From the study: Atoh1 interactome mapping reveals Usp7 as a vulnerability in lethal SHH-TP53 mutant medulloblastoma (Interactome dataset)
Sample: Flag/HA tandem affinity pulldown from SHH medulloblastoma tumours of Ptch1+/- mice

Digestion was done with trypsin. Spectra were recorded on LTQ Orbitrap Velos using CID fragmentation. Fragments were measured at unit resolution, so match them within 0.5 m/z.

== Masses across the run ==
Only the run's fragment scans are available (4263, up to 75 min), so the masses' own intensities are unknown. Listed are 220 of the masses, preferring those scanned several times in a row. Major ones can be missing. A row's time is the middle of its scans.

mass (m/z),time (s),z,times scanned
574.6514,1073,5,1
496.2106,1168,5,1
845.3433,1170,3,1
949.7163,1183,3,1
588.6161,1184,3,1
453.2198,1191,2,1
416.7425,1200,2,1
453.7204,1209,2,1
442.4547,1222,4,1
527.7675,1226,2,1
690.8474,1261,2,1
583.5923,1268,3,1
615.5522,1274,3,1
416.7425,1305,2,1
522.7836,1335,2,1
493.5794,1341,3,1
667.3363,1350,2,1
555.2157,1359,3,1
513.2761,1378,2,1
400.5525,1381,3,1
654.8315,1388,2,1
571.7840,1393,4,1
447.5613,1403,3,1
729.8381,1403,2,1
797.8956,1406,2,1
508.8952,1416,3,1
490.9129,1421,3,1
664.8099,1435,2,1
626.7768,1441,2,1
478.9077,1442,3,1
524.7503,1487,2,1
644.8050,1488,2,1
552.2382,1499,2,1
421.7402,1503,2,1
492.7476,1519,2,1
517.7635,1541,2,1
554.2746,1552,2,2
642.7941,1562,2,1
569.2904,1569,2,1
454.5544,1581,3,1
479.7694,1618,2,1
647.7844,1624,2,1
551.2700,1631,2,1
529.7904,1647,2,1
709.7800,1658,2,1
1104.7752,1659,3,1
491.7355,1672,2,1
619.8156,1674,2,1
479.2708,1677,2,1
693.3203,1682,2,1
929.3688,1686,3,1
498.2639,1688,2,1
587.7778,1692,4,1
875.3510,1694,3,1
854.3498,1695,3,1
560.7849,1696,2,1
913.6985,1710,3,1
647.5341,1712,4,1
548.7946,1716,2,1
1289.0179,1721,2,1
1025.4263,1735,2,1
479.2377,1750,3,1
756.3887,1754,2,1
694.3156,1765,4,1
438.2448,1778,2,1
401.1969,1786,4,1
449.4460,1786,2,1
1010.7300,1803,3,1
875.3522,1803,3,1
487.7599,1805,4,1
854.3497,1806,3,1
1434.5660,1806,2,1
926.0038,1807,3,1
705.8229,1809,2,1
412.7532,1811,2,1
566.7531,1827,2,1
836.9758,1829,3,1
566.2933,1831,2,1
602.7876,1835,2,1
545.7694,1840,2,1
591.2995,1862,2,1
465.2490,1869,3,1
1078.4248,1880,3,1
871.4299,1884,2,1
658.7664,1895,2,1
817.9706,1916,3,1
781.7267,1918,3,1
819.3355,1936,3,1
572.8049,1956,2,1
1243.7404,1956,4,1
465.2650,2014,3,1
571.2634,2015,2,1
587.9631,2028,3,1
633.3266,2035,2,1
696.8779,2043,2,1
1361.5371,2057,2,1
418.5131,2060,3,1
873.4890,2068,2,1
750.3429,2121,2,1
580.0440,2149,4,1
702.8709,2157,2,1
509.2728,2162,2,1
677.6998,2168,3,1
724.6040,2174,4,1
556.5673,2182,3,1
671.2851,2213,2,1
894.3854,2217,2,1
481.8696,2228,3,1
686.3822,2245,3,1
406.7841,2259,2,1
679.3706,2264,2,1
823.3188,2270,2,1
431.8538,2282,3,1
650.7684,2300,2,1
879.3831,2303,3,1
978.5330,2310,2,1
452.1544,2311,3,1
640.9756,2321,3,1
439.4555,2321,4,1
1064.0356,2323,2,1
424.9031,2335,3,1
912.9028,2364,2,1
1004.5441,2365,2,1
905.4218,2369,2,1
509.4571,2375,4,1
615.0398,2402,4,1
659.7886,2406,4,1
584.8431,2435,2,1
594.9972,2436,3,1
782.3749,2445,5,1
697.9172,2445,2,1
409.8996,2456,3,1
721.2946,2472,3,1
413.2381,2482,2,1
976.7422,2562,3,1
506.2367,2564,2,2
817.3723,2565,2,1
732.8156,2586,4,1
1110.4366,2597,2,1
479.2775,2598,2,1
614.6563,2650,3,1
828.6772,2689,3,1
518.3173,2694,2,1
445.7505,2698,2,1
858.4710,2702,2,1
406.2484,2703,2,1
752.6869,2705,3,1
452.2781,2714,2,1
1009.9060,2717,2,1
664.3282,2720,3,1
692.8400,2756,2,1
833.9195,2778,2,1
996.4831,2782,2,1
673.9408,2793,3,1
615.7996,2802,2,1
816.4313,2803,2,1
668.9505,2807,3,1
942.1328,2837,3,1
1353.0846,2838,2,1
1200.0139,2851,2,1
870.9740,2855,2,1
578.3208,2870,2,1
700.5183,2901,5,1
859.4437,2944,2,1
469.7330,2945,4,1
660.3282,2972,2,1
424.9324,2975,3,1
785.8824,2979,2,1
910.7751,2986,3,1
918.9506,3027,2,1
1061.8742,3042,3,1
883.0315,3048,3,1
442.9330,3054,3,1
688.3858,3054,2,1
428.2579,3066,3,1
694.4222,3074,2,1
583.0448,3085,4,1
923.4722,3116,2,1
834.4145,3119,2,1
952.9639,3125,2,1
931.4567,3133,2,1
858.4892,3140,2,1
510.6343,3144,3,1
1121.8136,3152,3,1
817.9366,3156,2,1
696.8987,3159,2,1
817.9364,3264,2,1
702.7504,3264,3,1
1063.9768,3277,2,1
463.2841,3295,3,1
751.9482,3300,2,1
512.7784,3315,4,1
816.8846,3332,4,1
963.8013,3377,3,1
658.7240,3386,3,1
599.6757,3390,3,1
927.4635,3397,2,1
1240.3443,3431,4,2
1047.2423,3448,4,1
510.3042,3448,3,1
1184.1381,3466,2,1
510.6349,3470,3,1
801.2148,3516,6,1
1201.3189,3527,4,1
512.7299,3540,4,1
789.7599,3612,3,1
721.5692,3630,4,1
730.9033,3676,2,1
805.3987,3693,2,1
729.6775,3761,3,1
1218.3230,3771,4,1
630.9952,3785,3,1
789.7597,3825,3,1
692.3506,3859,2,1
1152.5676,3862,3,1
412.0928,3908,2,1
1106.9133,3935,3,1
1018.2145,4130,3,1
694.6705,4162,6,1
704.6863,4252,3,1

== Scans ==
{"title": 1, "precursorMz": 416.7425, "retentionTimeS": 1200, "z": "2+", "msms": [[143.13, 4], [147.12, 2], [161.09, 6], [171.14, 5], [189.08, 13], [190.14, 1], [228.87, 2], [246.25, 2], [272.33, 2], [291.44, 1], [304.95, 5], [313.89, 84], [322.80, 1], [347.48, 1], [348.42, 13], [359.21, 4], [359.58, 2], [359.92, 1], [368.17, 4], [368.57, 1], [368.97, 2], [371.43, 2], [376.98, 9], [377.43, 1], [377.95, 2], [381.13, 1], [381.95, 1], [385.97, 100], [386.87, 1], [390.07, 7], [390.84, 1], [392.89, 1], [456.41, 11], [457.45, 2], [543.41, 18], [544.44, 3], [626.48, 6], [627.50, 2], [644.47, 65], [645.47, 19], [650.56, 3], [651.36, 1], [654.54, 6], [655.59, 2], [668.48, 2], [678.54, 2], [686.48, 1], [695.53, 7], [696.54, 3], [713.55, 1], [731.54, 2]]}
Assignments: {"a2": 161.09, "b2-18": 171.14, "b2": 189.08, "y4^2": 228.87, "y6-18^2": 313.89, "b4": 376.98, "y4": 456.41, "y4 iso1": 457.45, "y5": 543.41, "y5 iso1": 544.44, "y6-18": 626.48, "y6": 644.47, "y6 iso1": 645.47, "y7": 731.54}
Possible sequences: {"TSTSPIVK": "almost certain"}

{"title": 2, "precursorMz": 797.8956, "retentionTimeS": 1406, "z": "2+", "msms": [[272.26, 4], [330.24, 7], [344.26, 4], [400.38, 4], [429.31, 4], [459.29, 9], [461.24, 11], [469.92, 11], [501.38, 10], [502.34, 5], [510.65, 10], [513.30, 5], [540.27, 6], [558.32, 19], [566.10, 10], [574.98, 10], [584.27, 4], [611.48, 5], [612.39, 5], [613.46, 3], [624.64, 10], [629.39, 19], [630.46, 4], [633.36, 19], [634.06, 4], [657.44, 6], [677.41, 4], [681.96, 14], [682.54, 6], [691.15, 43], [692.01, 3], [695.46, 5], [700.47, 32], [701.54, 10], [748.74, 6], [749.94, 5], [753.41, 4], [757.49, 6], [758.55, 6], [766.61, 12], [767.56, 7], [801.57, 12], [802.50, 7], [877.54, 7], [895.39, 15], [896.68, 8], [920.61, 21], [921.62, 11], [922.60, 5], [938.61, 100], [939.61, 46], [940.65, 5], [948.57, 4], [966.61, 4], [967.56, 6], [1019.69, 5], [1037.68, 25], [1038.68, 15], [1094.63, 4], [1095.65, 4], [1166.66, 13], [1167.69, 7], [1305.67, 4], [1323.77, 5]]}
Assignments: {"y2": 272.26, "b3": 330.24, "y3": 400.38, "b4": 429.31, "y8^2": 469.92, "y4": 501.38, "b5-18": 540.27, "b5": 558.32, "y10-18^2": 574.98, "y5-18": 611.48, "y5-17": 612.39, "y11-18^2": 624.64, "y5": 629.39, "y5 iso1": 630.46, "y11^2": 633.36, "b6": 657.44, "y12-18^2": 681.96, "y12^2": 691.15, "y6": 700.47, "y6 iso1": 701.54, "y7": 801.57, "y7 iso1": 802.50, "b8-18": 877.54, "b8": 895.39, "y8-18": 920.61, "y8-18 iso1": 921.62, "y8": 938.61, "y8 iso1": 939.61, "b9-18": 948.57, "b9": 966.61, "y9-18": 1019.69, "y9": 1037.68, "y9 iso1": 1038.68, "b10": 1094.63, "y10": 1166.66, "b12-18": 1305.67, "b12": 1323.77}
Possible sequences: {"VDDVEVHTAQTQPR": "almost certain"}

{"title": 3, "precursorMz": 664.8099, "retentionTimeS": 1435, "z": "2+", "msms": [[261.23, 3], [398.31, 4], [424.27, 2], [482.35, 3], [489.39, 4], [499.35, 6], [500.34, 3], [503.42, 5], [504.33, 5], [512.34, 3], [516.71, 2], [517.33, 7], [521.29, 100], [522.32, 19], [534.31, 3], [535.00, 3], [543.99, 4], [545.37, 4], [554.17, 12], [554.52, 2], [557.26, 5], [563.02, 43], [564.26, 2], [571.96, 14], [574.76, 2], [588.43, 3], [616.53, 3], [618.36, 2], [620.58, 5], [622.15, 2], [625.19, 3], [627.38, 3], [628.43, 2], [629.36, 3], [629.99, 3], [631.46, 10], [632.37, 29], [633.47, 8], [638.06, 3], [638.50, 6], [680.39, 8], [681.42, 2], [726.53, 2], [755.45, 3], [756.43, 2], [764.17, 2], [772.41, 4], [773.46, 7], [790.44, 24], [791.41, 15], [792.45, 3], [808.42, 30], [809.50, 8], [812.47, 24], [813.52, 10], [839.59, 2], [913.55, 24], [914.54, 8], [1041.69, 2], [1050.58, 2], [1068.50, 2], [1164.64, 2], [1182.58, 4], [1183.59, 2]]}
Assignments: {"y2": 261.23, "b4-18": 398.31, "y3": 424.27, "b5-18": 499.35, "y4-18": 503.42, "y4-17": 504.33, "b5": 517.33, "y4": 521.29, "y4 iso1": 522.32, "y9-18^2": 563.02, "y9^2": 571.96, "y10^2": 629.36, "y5-18": 631.46, "y5-17": 632.37, "y5-17 iso1": 633.47, "b6": 680.39, "b6 iso1": 681.42, "b7-18": 790.44, "b7": 808.42, "b7 iso1": 809.50, "y6": 812.47, "y6 iso1": 813.52, "y7": 913.55, "y7 iso1": 914.54, "y8": 1041.69, "b9-18": 1050.58, "b9": 1068.50, "b10-18": 1164.64, "b10": 1182.58, "b10 iso1": 1183.59}
Possible sequences: {"ADTQTYQPYNK": "almost certain"}

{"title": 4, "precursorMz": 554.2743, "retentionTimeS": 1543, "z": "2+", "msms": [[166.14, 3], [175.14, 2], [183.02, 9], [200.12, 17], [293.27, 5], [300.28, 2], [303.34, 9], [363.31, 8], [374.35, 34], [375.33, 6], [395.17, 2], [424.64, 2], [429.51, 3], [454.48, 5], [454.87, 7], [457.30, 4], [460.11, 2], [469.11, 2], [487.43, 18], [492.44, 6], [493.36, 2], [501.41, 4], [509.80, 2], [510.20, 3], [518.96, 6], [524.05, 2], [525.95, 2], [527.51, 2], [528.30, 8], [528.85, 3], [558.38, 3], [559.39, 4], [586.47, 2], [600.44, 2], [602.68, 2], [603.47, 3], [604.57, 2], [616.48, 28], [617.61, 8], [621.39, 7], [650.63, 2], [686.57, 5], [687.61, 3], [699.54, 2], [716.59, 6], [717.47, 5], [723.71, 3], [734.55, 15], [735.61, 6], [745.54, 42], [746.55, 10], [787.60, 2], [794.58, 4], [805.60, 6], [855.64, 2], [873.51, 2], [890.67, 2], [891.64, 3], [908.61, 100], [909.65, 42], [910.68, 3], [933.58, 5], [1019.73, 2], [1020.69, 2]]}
Assignments: {"y1": 175.14, "b2": 200.12, "y2": 303.34, "b3": 363.31, "y3": 374.35, "y3 iso1": 375.33, "y7^2": 454.87, "y4": 487.43, "b4": 492.44, "b4 iso1": 493.36, "y8^2": 518.96, "b5-18": 603.47, "y5": 616.48, "y5 iso1": 617.61, "b5": 621.39, "b6": 734.55, "b6 iso1": 735.61, "y6": 745.54, "y6 iso1": 746.55, "b7-18": 787.60, "b7": 805.60, "y7-18": 890.67, "y7-17": 891.64, "y7": 908.61, "y7 iso1": 909.65, "b8": 933.58}
Possible sequences: {"AQYEEIAQR": "almost certain"}

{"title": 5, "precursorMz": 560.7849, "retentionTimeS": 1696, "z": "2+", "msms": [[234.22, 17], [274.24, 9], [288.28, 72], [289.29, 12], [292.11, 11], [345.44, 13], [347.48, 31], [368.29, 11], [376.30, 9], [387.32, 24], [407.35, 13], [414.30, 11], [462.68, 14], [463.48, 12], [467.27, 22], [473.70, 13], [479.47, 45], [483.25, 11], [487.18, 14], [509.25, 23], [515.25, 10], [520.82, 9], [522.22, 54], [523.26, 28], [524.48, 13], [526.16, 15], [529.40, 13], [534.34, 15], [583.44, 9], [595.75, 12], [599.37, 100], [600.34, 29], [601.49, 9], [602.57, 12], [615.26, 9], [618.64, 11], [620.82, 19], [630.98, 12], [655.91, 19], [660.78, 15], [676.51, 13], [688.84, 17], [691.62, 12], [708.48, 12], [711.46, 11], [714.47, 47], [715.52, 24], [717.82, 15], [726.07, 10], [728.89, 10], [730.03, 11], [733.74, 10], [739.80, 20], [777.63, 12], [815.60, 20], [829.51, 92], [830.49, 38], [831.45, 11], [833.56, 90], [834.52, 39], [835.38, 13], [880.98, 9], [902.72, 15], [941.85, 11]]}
Assignments: {"b2-18": 274.24, "y2": 288.28, "b2": 292.11, "b3": 407.35, "y8^2": 479.47, "b4": 522.22, "y5": 599.37, "y5 iso1": 600.34, "y6": 714.47, "y6 iso1": 715.52, "y7": 829.51, "y7 iso1": 830.49, "b7": 833.56, "b7 iso1": 834.52}
Possible sequences: {"YKDDPVDLR": "almost certain"}

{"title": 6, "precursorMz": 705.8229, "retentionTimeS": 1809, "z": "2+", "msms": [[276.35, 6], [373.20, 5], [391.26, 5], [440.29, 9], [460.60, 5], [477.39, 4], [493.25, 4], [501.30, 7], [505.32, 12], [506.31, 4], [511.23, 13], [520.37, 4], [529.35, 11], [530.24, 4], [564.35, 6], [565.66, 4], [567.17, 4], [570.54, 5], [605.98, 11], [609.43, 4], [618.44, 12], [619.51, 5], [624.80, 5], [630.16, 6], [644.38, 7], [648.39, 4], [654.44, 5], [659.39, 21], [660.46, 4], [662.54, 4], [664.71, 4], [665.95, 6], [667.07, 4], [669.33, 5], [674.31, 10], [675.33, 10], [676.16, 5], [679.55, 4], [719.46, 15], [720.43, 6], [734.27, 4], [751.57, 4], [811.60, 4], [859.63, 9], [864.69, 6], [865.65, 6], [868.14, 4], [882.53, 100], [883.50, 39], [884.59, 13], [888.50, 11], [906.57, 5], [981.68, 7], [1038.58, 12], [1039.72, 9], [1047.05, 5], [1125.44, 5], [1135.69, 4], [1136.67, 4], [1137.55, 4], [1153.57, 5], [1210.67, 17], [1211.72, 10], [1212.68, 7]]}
Assignments: {"y2": 276.35, "b4": 373.20, "y3": 391.26, "a6": 501.30, "y4": 505.32, "y4 iso1": 506.31, "b6-18": 511.23, "b6": 529.35, "b6 iso1": 530.24, "y11^2": 605.98, "y5": 618.44, "y5 iso1": 619.51, "b7-18": 674.31, "b7-17": 675.33, "b7-17 iso1": 676.16, "y6": 719.46, "y6 iso1": 720.43, "y7": 882.53, "y7 iso1": 883.50, "b9-18": 888.50, "b9": 906.57, "y8": 981.68, "y9": 1038.58, "y9 iso1": 1039.72, "y10-17": 1136.67, "y10": 1153.57, "y11": 1210.67, "y11 iso1": 1211.72}
Possible sequences: {"AEGDGVYTLNDEK": "almost certain"}

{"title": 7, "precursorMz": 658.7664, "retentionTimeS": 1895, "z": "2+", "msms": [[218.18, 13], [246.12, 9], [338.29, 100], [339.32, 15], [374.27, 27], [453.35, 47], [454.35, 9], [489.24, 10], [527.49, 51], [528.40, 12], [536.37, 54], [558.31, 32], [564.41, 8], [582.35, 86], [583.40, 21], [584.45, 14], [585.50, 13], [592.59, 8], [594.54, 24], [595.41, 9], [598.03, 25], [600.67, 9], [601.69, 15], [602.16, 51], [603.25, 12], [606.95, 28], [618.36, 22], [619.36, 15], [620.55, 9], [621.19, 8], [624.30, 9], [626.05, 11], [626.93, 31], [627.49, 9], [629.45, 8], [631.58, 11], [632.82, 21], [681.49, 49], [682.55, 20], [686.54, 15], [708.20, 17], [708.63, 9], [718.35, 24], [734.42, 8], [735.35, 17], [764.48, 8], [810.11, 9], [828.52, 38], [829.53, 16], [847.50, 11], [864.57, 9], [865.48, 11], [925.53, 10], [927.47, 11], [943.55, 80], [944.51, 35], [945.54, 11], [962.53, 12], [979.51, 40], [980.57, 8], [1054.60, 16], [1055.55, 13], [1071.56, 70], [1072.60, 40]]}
Assignments: {"a2": 218.18, "b2": 246.12, "y2": 338.29, "b3": 374.27, "y3": 453.35, "y3 iso1": 454.35, "b4": 489.24, "y8^2": 536.37, "y4-18": 564.41, "y4": 582.35, "y4 iso1": 583.40, "y9^2": 602.16, "b5-18": 618.36, "y5": 681.49, "y5 iso1": 682.55, "b6-17": 718.35, "b6": 735.35, "y6": 828.52, "y6 iso1": 829.53, "b7-17": 847.50, "b7": 864.57, "y7-18": 925.53, "y7": 943.55, "y7 iso1": 944.51, "b8-17": 962.53, "b8": 979.51, "b8 iso1": 980.57, "y8": 1071.56, "y8 iso1": 1072.60}
Possible sequences: {"NMQDM(ox)VEDYR": "almost certain"}

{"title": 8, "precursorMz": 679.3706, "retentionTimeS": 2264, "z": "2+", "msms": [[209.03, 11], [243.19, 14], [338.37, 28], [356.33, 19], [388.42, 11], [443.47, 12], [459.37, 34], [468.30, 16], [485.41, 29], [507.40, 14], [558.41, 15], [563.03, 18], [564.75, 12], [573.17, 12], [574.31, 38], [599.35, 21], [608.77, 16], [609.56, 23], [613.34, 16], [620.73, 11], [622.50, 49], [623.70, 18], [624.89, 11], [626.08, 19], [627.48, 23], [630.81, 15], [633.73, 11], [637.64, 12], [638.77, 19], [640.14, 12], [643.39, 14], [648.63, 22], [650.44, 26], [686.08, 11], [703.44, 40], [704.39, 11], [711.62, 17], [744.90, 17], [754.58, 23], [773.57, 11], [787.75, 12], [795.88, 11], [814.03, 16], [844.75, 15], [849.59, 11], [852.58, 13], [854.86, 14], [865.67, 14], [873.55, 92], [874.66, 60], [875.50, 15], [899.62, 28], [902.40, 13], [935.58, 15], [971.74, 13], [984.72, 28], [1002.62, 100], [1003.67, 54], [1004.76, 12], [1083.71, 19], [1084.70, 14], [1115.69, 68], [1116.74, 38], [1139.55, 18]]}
Assignments: {"b2": 243.19, "b3-18": 338.37, "b3": 356.33, "y3": 388.42, "y4": 459.37, "b4-17": 468.30, "b4": 485.41, "y10^2": 558.41, "y5": 574.31, "y11^2": 622.50, "a6": 627.48, "y6": 703.44, "y6 iso1": 704.39, "y8": 873.55, "y8 iso1": 874.66, "b8": 899.62, "y9": 1002.62, "y9 iso1": 1003.67, "b10": 1083.71, "b10 iso1": 1084.70, "y10": 1115.69, "y10 iso1": 1116.74}
Possible sequences: {"NKLEGLEDALQK": "almost certain"}

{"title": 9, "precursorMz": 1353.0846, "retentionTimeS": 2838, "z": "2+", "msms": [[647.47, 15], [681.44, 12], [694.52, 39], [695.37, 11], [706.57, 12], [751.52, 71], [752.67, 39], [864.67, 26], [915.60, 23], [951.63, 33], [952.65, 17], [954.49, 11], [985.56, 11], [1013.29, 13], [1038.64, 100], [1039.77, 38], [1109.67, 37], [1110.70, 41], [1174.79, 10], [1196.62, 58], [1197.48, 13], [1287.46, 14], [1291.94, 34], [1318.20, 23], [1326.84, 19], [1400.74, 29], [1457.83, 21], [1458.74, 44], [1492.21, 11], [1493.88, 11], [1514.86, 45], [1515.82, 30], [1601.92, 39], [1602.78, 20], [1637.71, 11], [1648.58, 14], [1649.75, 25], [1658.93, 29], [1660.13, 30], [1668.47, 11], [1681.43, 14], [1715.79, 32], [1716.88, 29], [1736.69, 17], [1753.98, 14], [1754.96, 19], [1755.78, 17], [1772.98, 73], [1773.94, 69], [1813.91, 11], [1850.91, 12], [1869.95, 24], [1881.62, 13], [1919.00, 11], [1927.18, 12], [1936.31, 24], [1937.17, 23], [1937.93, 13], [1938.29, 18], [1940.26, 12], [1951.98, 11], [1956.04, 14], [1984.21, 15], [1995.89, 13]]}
Assignments: {"y8": 694.52, "y8 iso1": 695.37, "y9": 751.52, "y9 iso1": 752.67, "y10": 864.67, "b10-18": 915.60, "y11": 951.63, "y11 iso1": 952.65, "y12": 1038.64, "y12 iso1": 1039.77, "y13": 1109.67, "y14": 1196.62, "y14 iso1": 1197.48, "y15-17": 1326.84, "y16": 1400.74, "y17": 1457.83, "y18": 1514.86, "y18 iso1": 1515.82, "y19": 1601.92, "y19 iso1": 1602.78, "b20-18": 1649.75, "y20": 1658.93, "y20 iso1": 1660.13, "y21": 1715.79, "y21 iso1": 1716.88, "y22-18 or b21": 1754.96, "y22": 1772.98, "y22 iso1": 1773.94, "a22": 1813.91, "y23-17": 1919.00}
Possible sequences: {"GGGGSFGYSYGGGSGGGFSASSLGGGFGGGSR": "highly likely"}

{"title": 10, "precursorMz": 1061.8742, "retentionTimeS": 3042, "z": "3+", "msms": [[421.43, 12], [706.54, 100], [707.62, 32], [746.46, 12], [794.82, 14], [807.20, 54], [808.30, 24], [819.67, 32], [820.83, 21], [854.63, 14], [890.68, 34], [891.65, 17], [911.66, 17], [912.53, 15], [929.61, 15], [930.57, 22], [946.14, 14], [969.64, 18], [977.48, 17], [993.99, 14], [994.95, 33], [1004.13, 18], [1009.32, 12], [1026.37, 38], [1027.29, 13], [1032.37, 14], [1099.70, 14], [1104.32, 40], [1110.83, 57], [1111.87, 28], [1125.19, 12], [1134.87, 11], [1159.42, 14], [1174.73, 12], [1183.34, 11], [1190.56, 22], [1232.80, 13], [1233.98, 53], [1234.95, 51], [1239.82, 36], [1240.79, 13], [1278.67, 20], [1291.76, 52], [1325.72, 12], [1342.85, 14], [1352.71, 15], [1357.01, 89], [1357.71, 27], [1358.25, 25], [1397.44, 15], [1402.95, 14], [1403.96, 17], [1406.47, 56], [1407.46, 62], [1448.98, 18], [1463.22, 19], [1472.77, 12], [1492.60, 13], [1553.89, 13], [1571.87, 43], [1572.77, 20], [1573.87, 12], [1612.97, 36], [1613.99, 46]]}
Assignments: {"y6": 706.54, "y6 iso1": 707.62, "y14^2": 807.20, "y7": 819.67, "y7 iso1": 820.83, "y8": 890.68, "b10": 977.48, "y28^3": 994.95, "b29^3": 1004.13, "y18^2": 1026.37, "y20^2": 1104.32, "y10": 1110.83, "y10 iso1": 1111.87, "b23^2": 1183.34, "y22^2": 1190.56, "y23^2": 1233.98, "y11": 1239.82, "y11 iso1": 1240.79, "y25^2 or b26^2": 1357.01, "y26-18^2": 1397.44, "y12": 1402.95, "y26^2": 1406.47, "b28^2": 1448.98, "y27^2": 1463.22, "b15": 1472.77, "b16-18": 1553.89, "b16": 1571.87, "b16 iso1": 1572.77, "y14": 1612.97}
Possible sequences: {"TTGIVMDSGDGVTHTVPIYEGYALPHAILR": "almost certain"}

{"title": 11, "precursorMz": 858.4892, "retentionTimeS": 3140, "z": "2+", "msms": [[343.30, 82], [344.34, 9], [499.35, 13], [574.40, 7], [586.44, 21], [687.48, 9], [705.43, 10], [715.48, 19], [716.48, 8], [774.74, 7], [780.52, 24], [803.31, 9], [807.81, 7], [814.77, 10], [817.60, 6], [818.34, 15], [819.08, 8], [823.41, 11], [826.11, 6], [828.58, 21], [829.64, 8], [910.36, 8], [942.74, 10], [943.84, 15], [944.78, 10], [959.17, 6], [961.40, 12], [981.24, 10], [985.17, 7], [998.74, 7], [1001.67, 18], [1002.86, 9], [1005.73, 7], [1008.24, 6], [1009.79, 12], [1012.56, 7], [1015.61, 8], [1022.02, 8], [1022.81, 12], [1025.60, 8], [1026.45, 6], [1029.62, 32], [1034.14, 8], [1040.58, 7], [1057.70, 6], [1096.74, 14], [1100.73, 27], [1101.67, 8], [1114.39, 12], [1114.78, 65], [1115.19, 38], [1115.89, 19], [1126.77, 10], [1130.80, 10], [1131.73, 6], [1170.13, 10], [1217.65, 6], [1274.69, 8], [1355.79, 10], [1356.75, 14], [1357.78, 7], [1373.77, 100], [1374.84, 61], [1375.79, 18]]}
Assignments: {"y3": 343.30, "y5": 499.35, "y6": 586.44, "b6": 687.48, "y7": 715.48, "y7 iso1": 716.48, "b7": 774.74, "y8": 828.58, "y8 iso1": 829.64, "b9": 1001.67, "b9 iso1": 1002.86, "y10-17": 1012.56, "y10": 1029.62, "y11": 1100.73, "y11 iso1": 1101.67, "b10": 1130.80, "b10 iso1": 1131.73, "b11": 1217.65, "b12": 1274.69, "b13-18": 1355.79, "b13-17": 1356.75, "b13-17 iso1": 1357.78, "b13": 1373.77, "b13 iso1": 1374.84}
Possible sequences: {"LLIYLASNLESGVPAR": "almost certain"}

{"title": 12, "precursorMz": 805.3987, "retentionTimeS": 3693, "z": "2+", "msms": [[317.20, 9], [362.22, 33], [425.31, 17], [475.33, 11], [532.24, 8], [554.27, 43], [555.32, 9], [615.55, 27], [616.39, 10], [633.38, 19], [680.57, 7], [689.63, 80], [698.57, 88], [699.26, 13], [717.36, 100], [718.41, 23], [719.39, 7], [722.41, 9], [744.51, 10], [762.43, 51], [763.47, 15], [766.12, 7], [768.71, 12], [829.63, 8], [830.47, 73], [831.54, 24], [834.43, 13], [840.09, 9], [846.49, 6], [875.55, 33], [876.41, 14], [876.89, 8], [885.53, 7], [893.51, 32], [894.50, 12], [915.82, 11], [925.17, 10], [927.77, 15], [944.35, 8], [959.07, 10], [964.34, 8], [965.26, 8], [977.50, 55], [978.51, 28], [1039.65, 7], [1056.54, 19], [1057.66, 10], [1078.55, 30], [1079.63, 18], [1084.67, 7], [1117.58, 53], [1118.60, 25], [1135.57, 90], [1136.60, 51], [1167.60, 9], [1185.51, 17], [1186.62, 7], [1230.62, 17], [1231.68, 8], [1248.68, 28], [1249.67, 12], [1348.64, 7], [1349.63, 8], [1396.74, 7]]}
Assignments: {"b3": 362.22, "y3": 425.31, "b4": 475.33, "b5": 532.24, "y4": 554.27, "y4 iso1": 555.32, "b6": 633.38, "y11^2": 698.57, "y5-18": 699.26, "y5": 717.36, "y5 iso1": 718.41, "b7-18": 762.43, "b7-18 iso1": 763.47, "y6": 830.47, "y6 iso1": 831.54, "b8-18": 875.55, "b8-18 iso1": 876.41, "b8": 893.51, "b8 iso1": 894.50, "y7": 977.50, "y7 iso1": 978.51, "b9-17": 1039.65, "b9": 1056.54, "b9 iso1": 1057.66, "y8": 1078.55, "y8 iso1": 1079.63, "y9": 1135.57, "y9 iso1": 1136.60, "b10-18": 1167.60, "b10": 1185.51, "b10 iso1": 1186.62, "y10-18": 1230.62, "y10": 1248.68, "y10 iso1": 1249.67, "b11": 1348.64}
Possible sequences: {"DVFLGTFLYEYSR": "almost certain"}

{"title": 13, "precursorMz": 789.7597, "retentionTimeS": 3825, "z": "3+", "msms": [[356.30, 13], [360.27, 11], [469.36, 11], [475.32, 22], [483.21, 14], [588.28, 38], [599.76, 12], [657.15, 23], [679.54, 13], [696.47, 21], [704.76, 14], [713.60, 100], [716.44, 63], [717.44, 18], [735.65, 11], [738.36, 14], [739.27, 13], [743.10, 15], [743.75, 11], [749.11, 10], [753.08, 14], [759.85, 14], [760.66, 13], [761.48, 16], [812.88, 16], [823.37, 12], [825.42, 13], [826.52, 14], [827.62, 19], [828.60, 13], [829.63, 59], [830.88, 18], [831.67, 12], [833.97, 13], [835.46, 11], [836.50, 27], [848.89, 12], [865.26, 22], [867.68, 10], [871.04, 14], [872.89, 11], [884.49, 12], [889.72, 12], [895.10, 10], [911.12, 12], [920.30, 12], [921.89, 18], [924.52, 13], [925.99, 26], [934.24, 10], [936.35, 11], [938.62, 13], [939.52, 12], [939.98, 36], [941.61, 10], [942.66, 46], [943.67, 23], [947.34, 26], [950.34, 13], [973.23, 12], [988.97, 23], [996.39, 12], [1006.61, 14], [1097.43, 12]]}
Assignments: {"b3": 356.30, "y3": 360.27, "b4": 469.36, "y4": 475.32, "y5": 588.28, "b12^2": 657.15, "b6": 696.47, "b13^2": 713.60, "y6": 716.44, "y6 iso1": 717.44, "y13^2": 735.65, "b15^2": 826.52, "y7": 829.63, "y15^2": 836.50, "y8": 942.66, "y8 iso1": 943.67, "b17^2": 947.34, "y17^2": 950.34, "y18^2": 1006.61, "b20^2": 1097.43}
Possible sequences: {"NQILNLTTDNANILLQIDNAR": "almost certain"}

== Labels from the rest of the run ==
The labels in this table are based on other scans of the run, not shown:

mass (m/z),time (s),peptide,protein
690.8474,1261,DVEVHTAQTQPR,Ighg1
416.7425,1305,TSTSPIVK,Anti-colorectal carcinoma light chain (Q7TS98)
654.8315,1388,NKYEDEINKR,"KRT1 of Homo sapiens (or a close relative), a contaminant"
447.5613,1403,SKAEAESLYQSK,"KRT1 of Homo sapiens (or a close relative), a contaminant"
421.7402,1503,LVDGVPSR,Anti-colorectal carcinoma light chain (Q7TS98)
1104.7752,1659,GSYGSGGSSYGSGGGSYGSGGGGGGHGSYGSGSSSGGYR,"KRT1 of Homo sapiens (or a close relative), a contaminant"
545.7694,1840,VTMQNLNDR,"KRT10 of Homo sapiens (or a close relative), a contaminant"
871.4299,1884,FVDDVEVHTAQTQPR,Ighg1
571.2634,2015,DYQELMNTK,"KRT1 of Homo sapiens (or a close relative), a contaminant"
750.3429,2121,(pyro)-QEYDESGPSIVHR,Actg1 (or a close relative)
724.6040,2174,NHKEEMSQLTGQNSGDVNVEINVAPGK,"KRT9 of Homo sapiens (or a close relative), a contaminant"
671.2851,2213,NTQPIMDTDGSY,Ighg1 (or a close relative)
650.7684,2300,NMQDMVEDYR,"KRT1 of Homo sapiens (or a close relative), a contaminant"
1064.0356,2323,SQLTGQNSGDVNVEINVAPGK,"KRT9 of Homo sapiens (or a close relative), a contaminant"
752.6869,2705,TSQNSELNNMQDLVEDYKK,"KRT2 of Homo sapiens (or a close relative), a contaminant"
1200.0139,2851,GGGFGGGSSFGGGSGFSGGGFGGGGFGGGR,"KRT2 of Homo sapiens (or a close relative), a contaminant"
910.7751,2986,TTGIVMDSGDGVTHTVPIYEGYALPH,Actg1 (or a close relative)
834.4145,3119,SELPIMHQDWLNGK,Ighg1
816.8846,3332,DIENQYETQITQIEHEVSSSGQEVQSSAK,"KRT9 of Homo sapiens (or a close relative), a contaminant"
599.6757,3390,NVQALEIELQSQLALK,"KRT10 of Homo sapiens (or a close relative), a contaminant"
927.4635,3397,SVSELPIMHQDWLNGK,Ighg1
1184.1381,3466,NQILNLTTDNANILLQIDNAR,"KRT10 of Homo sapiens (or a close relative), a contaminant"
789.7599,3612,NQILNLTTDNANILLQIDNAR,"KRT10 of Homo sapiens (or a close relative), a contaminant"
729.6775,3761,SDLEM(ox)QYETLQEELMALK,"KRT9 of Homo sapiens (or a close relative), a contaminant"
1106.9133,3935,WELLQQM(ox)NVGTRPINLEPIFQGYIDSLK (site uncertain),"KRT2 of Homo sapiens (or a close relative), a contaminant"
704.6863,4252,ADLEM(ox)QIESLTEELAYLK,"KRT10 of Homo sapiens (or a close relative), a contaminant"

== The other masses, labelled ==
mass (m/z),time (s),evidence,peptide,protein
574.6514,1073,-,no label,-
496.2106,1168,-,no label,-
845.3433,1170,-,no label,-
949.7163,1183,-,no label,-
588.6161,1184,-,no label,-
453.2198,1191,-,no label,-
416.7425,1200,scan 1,TSTSPIVK,Anti-colorectal carcinoma light chain (Q7TS98)
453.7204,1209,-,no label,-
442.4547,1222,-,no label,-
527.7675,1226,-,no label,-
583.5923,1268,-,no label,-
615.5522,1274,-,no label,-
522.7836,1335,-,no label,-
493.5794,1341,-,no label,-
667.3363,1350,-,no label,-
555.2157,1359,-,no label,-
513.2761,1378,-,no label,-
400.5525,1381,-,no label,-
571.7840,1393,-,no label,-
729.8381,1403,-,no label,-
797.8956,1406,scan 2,VDDVEVHTAQTQPR,Ighg1
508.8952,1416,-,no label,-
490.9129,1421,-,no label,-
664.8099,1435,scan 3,ADTQTYQPYNK,Erh
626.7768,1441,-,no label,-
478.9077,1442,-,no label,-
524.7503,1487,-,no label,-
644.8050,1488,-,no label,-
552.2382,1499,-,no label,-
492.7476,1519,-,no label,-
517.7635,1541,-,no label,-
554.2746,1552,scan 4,AQYEEIAQR,"KRT2 of Homo sapiens (or a close relative), a contaminant"
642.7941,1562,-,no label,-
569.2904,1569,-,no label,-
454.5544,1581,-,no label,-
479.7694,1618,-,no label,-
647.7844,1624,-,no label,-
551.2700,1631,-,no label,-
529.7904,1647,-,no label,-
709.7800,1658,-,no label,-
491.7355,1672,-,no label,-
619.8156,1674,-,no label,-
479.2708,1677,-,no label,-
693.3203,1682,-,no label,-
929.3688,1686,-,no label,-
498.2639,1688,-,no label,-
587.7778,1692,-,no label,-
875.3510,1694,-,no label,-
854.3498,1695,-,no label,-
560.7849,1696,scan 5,YKDDPVDLR,Thrap3
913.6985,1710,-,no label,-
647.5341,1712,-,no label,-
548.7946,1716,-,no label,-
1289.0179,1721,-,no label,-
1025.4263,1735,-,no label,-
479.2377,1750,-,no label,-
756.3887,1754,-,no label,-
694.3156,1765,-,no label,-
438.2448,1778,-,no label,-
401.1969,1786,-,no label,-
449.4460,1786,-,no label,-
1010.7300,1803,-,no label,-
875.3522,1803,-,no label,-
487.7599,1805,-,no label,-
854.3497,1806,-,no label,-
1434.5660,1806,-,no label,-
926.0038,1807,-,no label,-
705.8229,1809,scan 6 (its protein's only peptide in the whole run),AEGDGVYTLNDEK,Hp (rests on one peptide)
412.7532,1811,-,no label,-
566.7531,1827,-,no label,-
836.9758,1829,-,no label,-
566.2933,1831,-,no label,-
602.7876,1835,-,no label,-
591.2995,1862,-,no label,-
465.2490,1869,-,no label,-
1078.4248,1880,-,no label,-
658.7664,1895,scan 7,NMQDM(ox)VEDYR,"KRT1 of Homo sapiens (or a close relative), a contaminant"
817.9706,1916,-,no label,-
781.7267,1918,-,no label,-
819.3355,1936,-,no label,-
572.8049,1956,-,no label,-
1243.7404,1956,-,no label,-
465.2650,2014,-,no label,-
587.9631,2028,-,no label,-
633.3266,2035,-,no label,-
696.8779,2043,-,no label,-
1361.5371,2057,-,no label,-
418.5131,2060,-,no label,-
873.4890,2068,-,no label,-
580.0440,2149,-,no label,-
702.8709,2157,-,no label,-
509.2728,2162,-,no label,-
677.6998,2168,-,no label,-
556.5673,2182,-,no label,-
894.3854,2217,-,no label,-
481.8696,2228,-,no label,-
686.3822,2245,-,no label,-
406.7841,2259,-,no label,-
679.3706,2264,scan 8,NKLEGLEDALQK,"KRT6B of Homo sapiens (or a close relative), a contaminant"
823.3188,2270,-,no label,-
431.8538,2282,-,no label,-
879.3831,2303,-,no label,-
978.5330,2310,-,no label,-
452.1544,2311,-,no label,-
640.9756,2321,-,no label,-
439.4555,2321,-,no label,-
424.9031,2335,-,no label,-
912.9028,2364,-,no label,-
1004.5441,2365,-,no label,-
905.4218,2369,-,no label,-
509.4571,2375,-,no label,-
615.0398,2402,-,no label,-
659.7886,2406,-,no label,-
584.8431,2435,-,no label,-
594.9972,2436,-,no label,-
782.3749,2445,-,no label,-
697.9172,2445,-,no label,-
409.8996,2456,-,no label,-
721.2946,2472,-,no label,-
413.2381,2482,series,"probably an ethoxylated polymer, one of a series 44.026 Da apart in neutral mass",-
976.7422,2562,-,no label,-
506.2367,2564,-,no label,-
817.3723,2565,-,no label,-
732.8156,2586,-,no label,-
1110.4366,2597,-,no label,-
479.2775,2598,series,"probably an ethoxylated polymer, one of a series 44.026 Da apart in neutral mass",-
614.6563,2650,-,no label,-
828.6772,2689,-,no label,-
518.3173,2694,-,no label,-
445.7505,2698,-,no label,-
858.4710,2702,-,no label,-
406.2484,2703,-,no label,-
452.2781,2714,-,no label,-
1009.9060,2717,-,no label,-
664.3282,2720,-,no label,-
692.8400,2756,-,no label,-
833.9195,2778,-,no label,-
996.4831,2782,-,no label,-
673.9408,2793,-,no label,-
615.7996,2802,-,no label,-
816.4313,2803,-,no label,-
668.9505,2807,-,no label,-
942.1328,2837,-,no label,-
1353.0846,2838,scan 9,GGGGSFGYSYGGGSGGGFSASSLGGGFGGGSR,"KRT9 of Homo sapiens (or a close relative), a contaminant"
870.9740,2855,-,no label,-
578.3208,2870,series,"probably an ethoxylated polymer, one of a series 44.026 Da apart in neutral mass",-
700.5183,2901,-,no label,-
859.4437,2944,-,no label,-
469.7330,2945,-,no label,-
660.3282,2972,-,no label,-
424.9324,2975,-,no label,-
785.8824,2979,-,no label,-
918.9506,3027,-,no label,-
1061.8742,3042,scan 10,TTGIVMDSGDGVTHTVPIYEGYALPHAILR,Actg1 (or a close relative)
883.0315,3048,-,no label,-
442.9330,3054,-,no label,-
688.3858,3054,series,"probably an ethoxylated polymer, one of a series 44.026 Da apart in neutral mass",-
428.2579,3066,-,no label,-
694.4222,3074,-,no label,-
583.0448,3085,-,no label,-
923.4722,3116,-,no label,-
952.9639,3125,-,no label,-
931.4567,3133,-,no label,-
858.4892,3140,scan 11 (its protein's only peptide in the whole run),LLIYLASNLESGVPAR,Ig kappa chain V-III region PC 6684 (P01670) (rests on one peptide)
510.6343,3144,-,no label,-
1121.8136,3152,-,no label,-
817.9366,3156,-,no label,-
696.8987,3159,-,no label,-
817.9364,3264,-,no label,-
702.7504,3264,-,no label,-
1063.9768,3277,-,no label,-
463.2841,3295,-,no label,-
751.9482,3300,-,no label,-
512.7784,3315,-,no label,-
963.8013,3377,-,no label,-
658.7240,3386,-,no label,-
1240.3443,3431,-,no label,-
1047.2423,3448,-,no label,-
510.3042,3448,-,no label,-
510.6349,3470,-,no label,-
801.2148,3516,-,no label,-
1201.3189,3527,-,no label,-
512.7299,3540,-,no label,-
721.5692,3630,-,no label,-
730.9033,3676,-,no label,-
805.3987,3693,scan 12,DVFLGTFLYEYSR,Alb
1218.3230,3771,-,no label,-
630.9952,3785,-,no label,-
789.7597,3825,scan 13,NQILNLTTDNANILLQIDNAR,"KRT10 of Homo sapiens (or a close relative), a contaminant"
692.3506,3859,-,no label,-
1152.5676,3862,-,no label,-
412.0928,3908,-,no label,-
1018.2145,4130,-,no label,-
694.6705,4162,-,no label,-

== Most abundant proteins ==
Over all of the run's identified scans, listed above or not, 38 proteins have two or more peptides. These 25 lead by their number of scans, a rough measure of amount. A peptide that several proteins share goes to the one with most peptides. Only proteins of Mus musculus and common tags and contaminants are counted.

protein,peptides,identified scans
"Ig gamma-1 chain C region, membrane-bound form (Ighg1, P01869)",21,117
"Keratin, type II cytoskeletal 1 (KRT1, P04264, Homo sapiens), a common contaminant",28,110
"Keratin, type I cytoskeletal 10 (KRT10, P13645, Homo sapiens), a common contaminant",29,108
"Keratin, type I cytoskeletal 9 (KRT9, P35527, Homo sapiens), a common contaminant",33,98
"Keratin, type II cytoskeletal 2 epidermal (KRT2, P35908, Homo sapiens), a common contaminant",37,93
"Actin, cytoplasmic 2 (Actg1, P63260) (or a close relative)",17,48
Anti-colorectal carcinoma light chain (Q7TS98),12,48
"Thyroid hormone receptor-associated protein 3 (Thrap3, Q569Z6)",16,22
"Keratin, type II cytoskeletal 5 (KRT5, P13647, Homo sapiens), a common contaminant",15,18
"Serum amyloid P-component (Apcs, P12246)",7,17
"Complement C3 (C3, P01027)",13,16
"Keratin, type I cytoskeletal 16 (KRT16, P08779, Homo sapiens), a common contaminant",11,16
"Trypsin (P00761, Sus scrofa), a common contaminant",6,14
"Filaggrin-2 (FLG2, Q5D862, Homo sapiens), a common contaminant",9,12
"Keratin, type I cytoskeletal 14 (KRT14, P02533, Homo sapiens), a common contaminant",8,11
"Hornerin (HRNR, Q86YZ3, Homo sapiens), a common contaminant",8,11
"Albumin (Alb, P07724)",6,11
"Pregnancy zone protein (Pzp, Q61838)",8,9
"Keratin, type II cytoskeletal 6B (KRT6B, P04259, Homo sapiens), a common contaminant",7,9
"Myosin-9 (Myh9, Q8VDD5)",7,7
"Ceruloplasmin (Cp, Q61147)",6,7
"Immunoglobulin heavy constant mu (Ighm, P01872)",5,7
"RNA-binding protein FUS (Fus, P56959)",4,7
"Bcl-2-associated transcription factor 1 (Bclaf1, Q8K019)",5,5
"Mannose-binding protein C (Mbl2, P41317)",3,3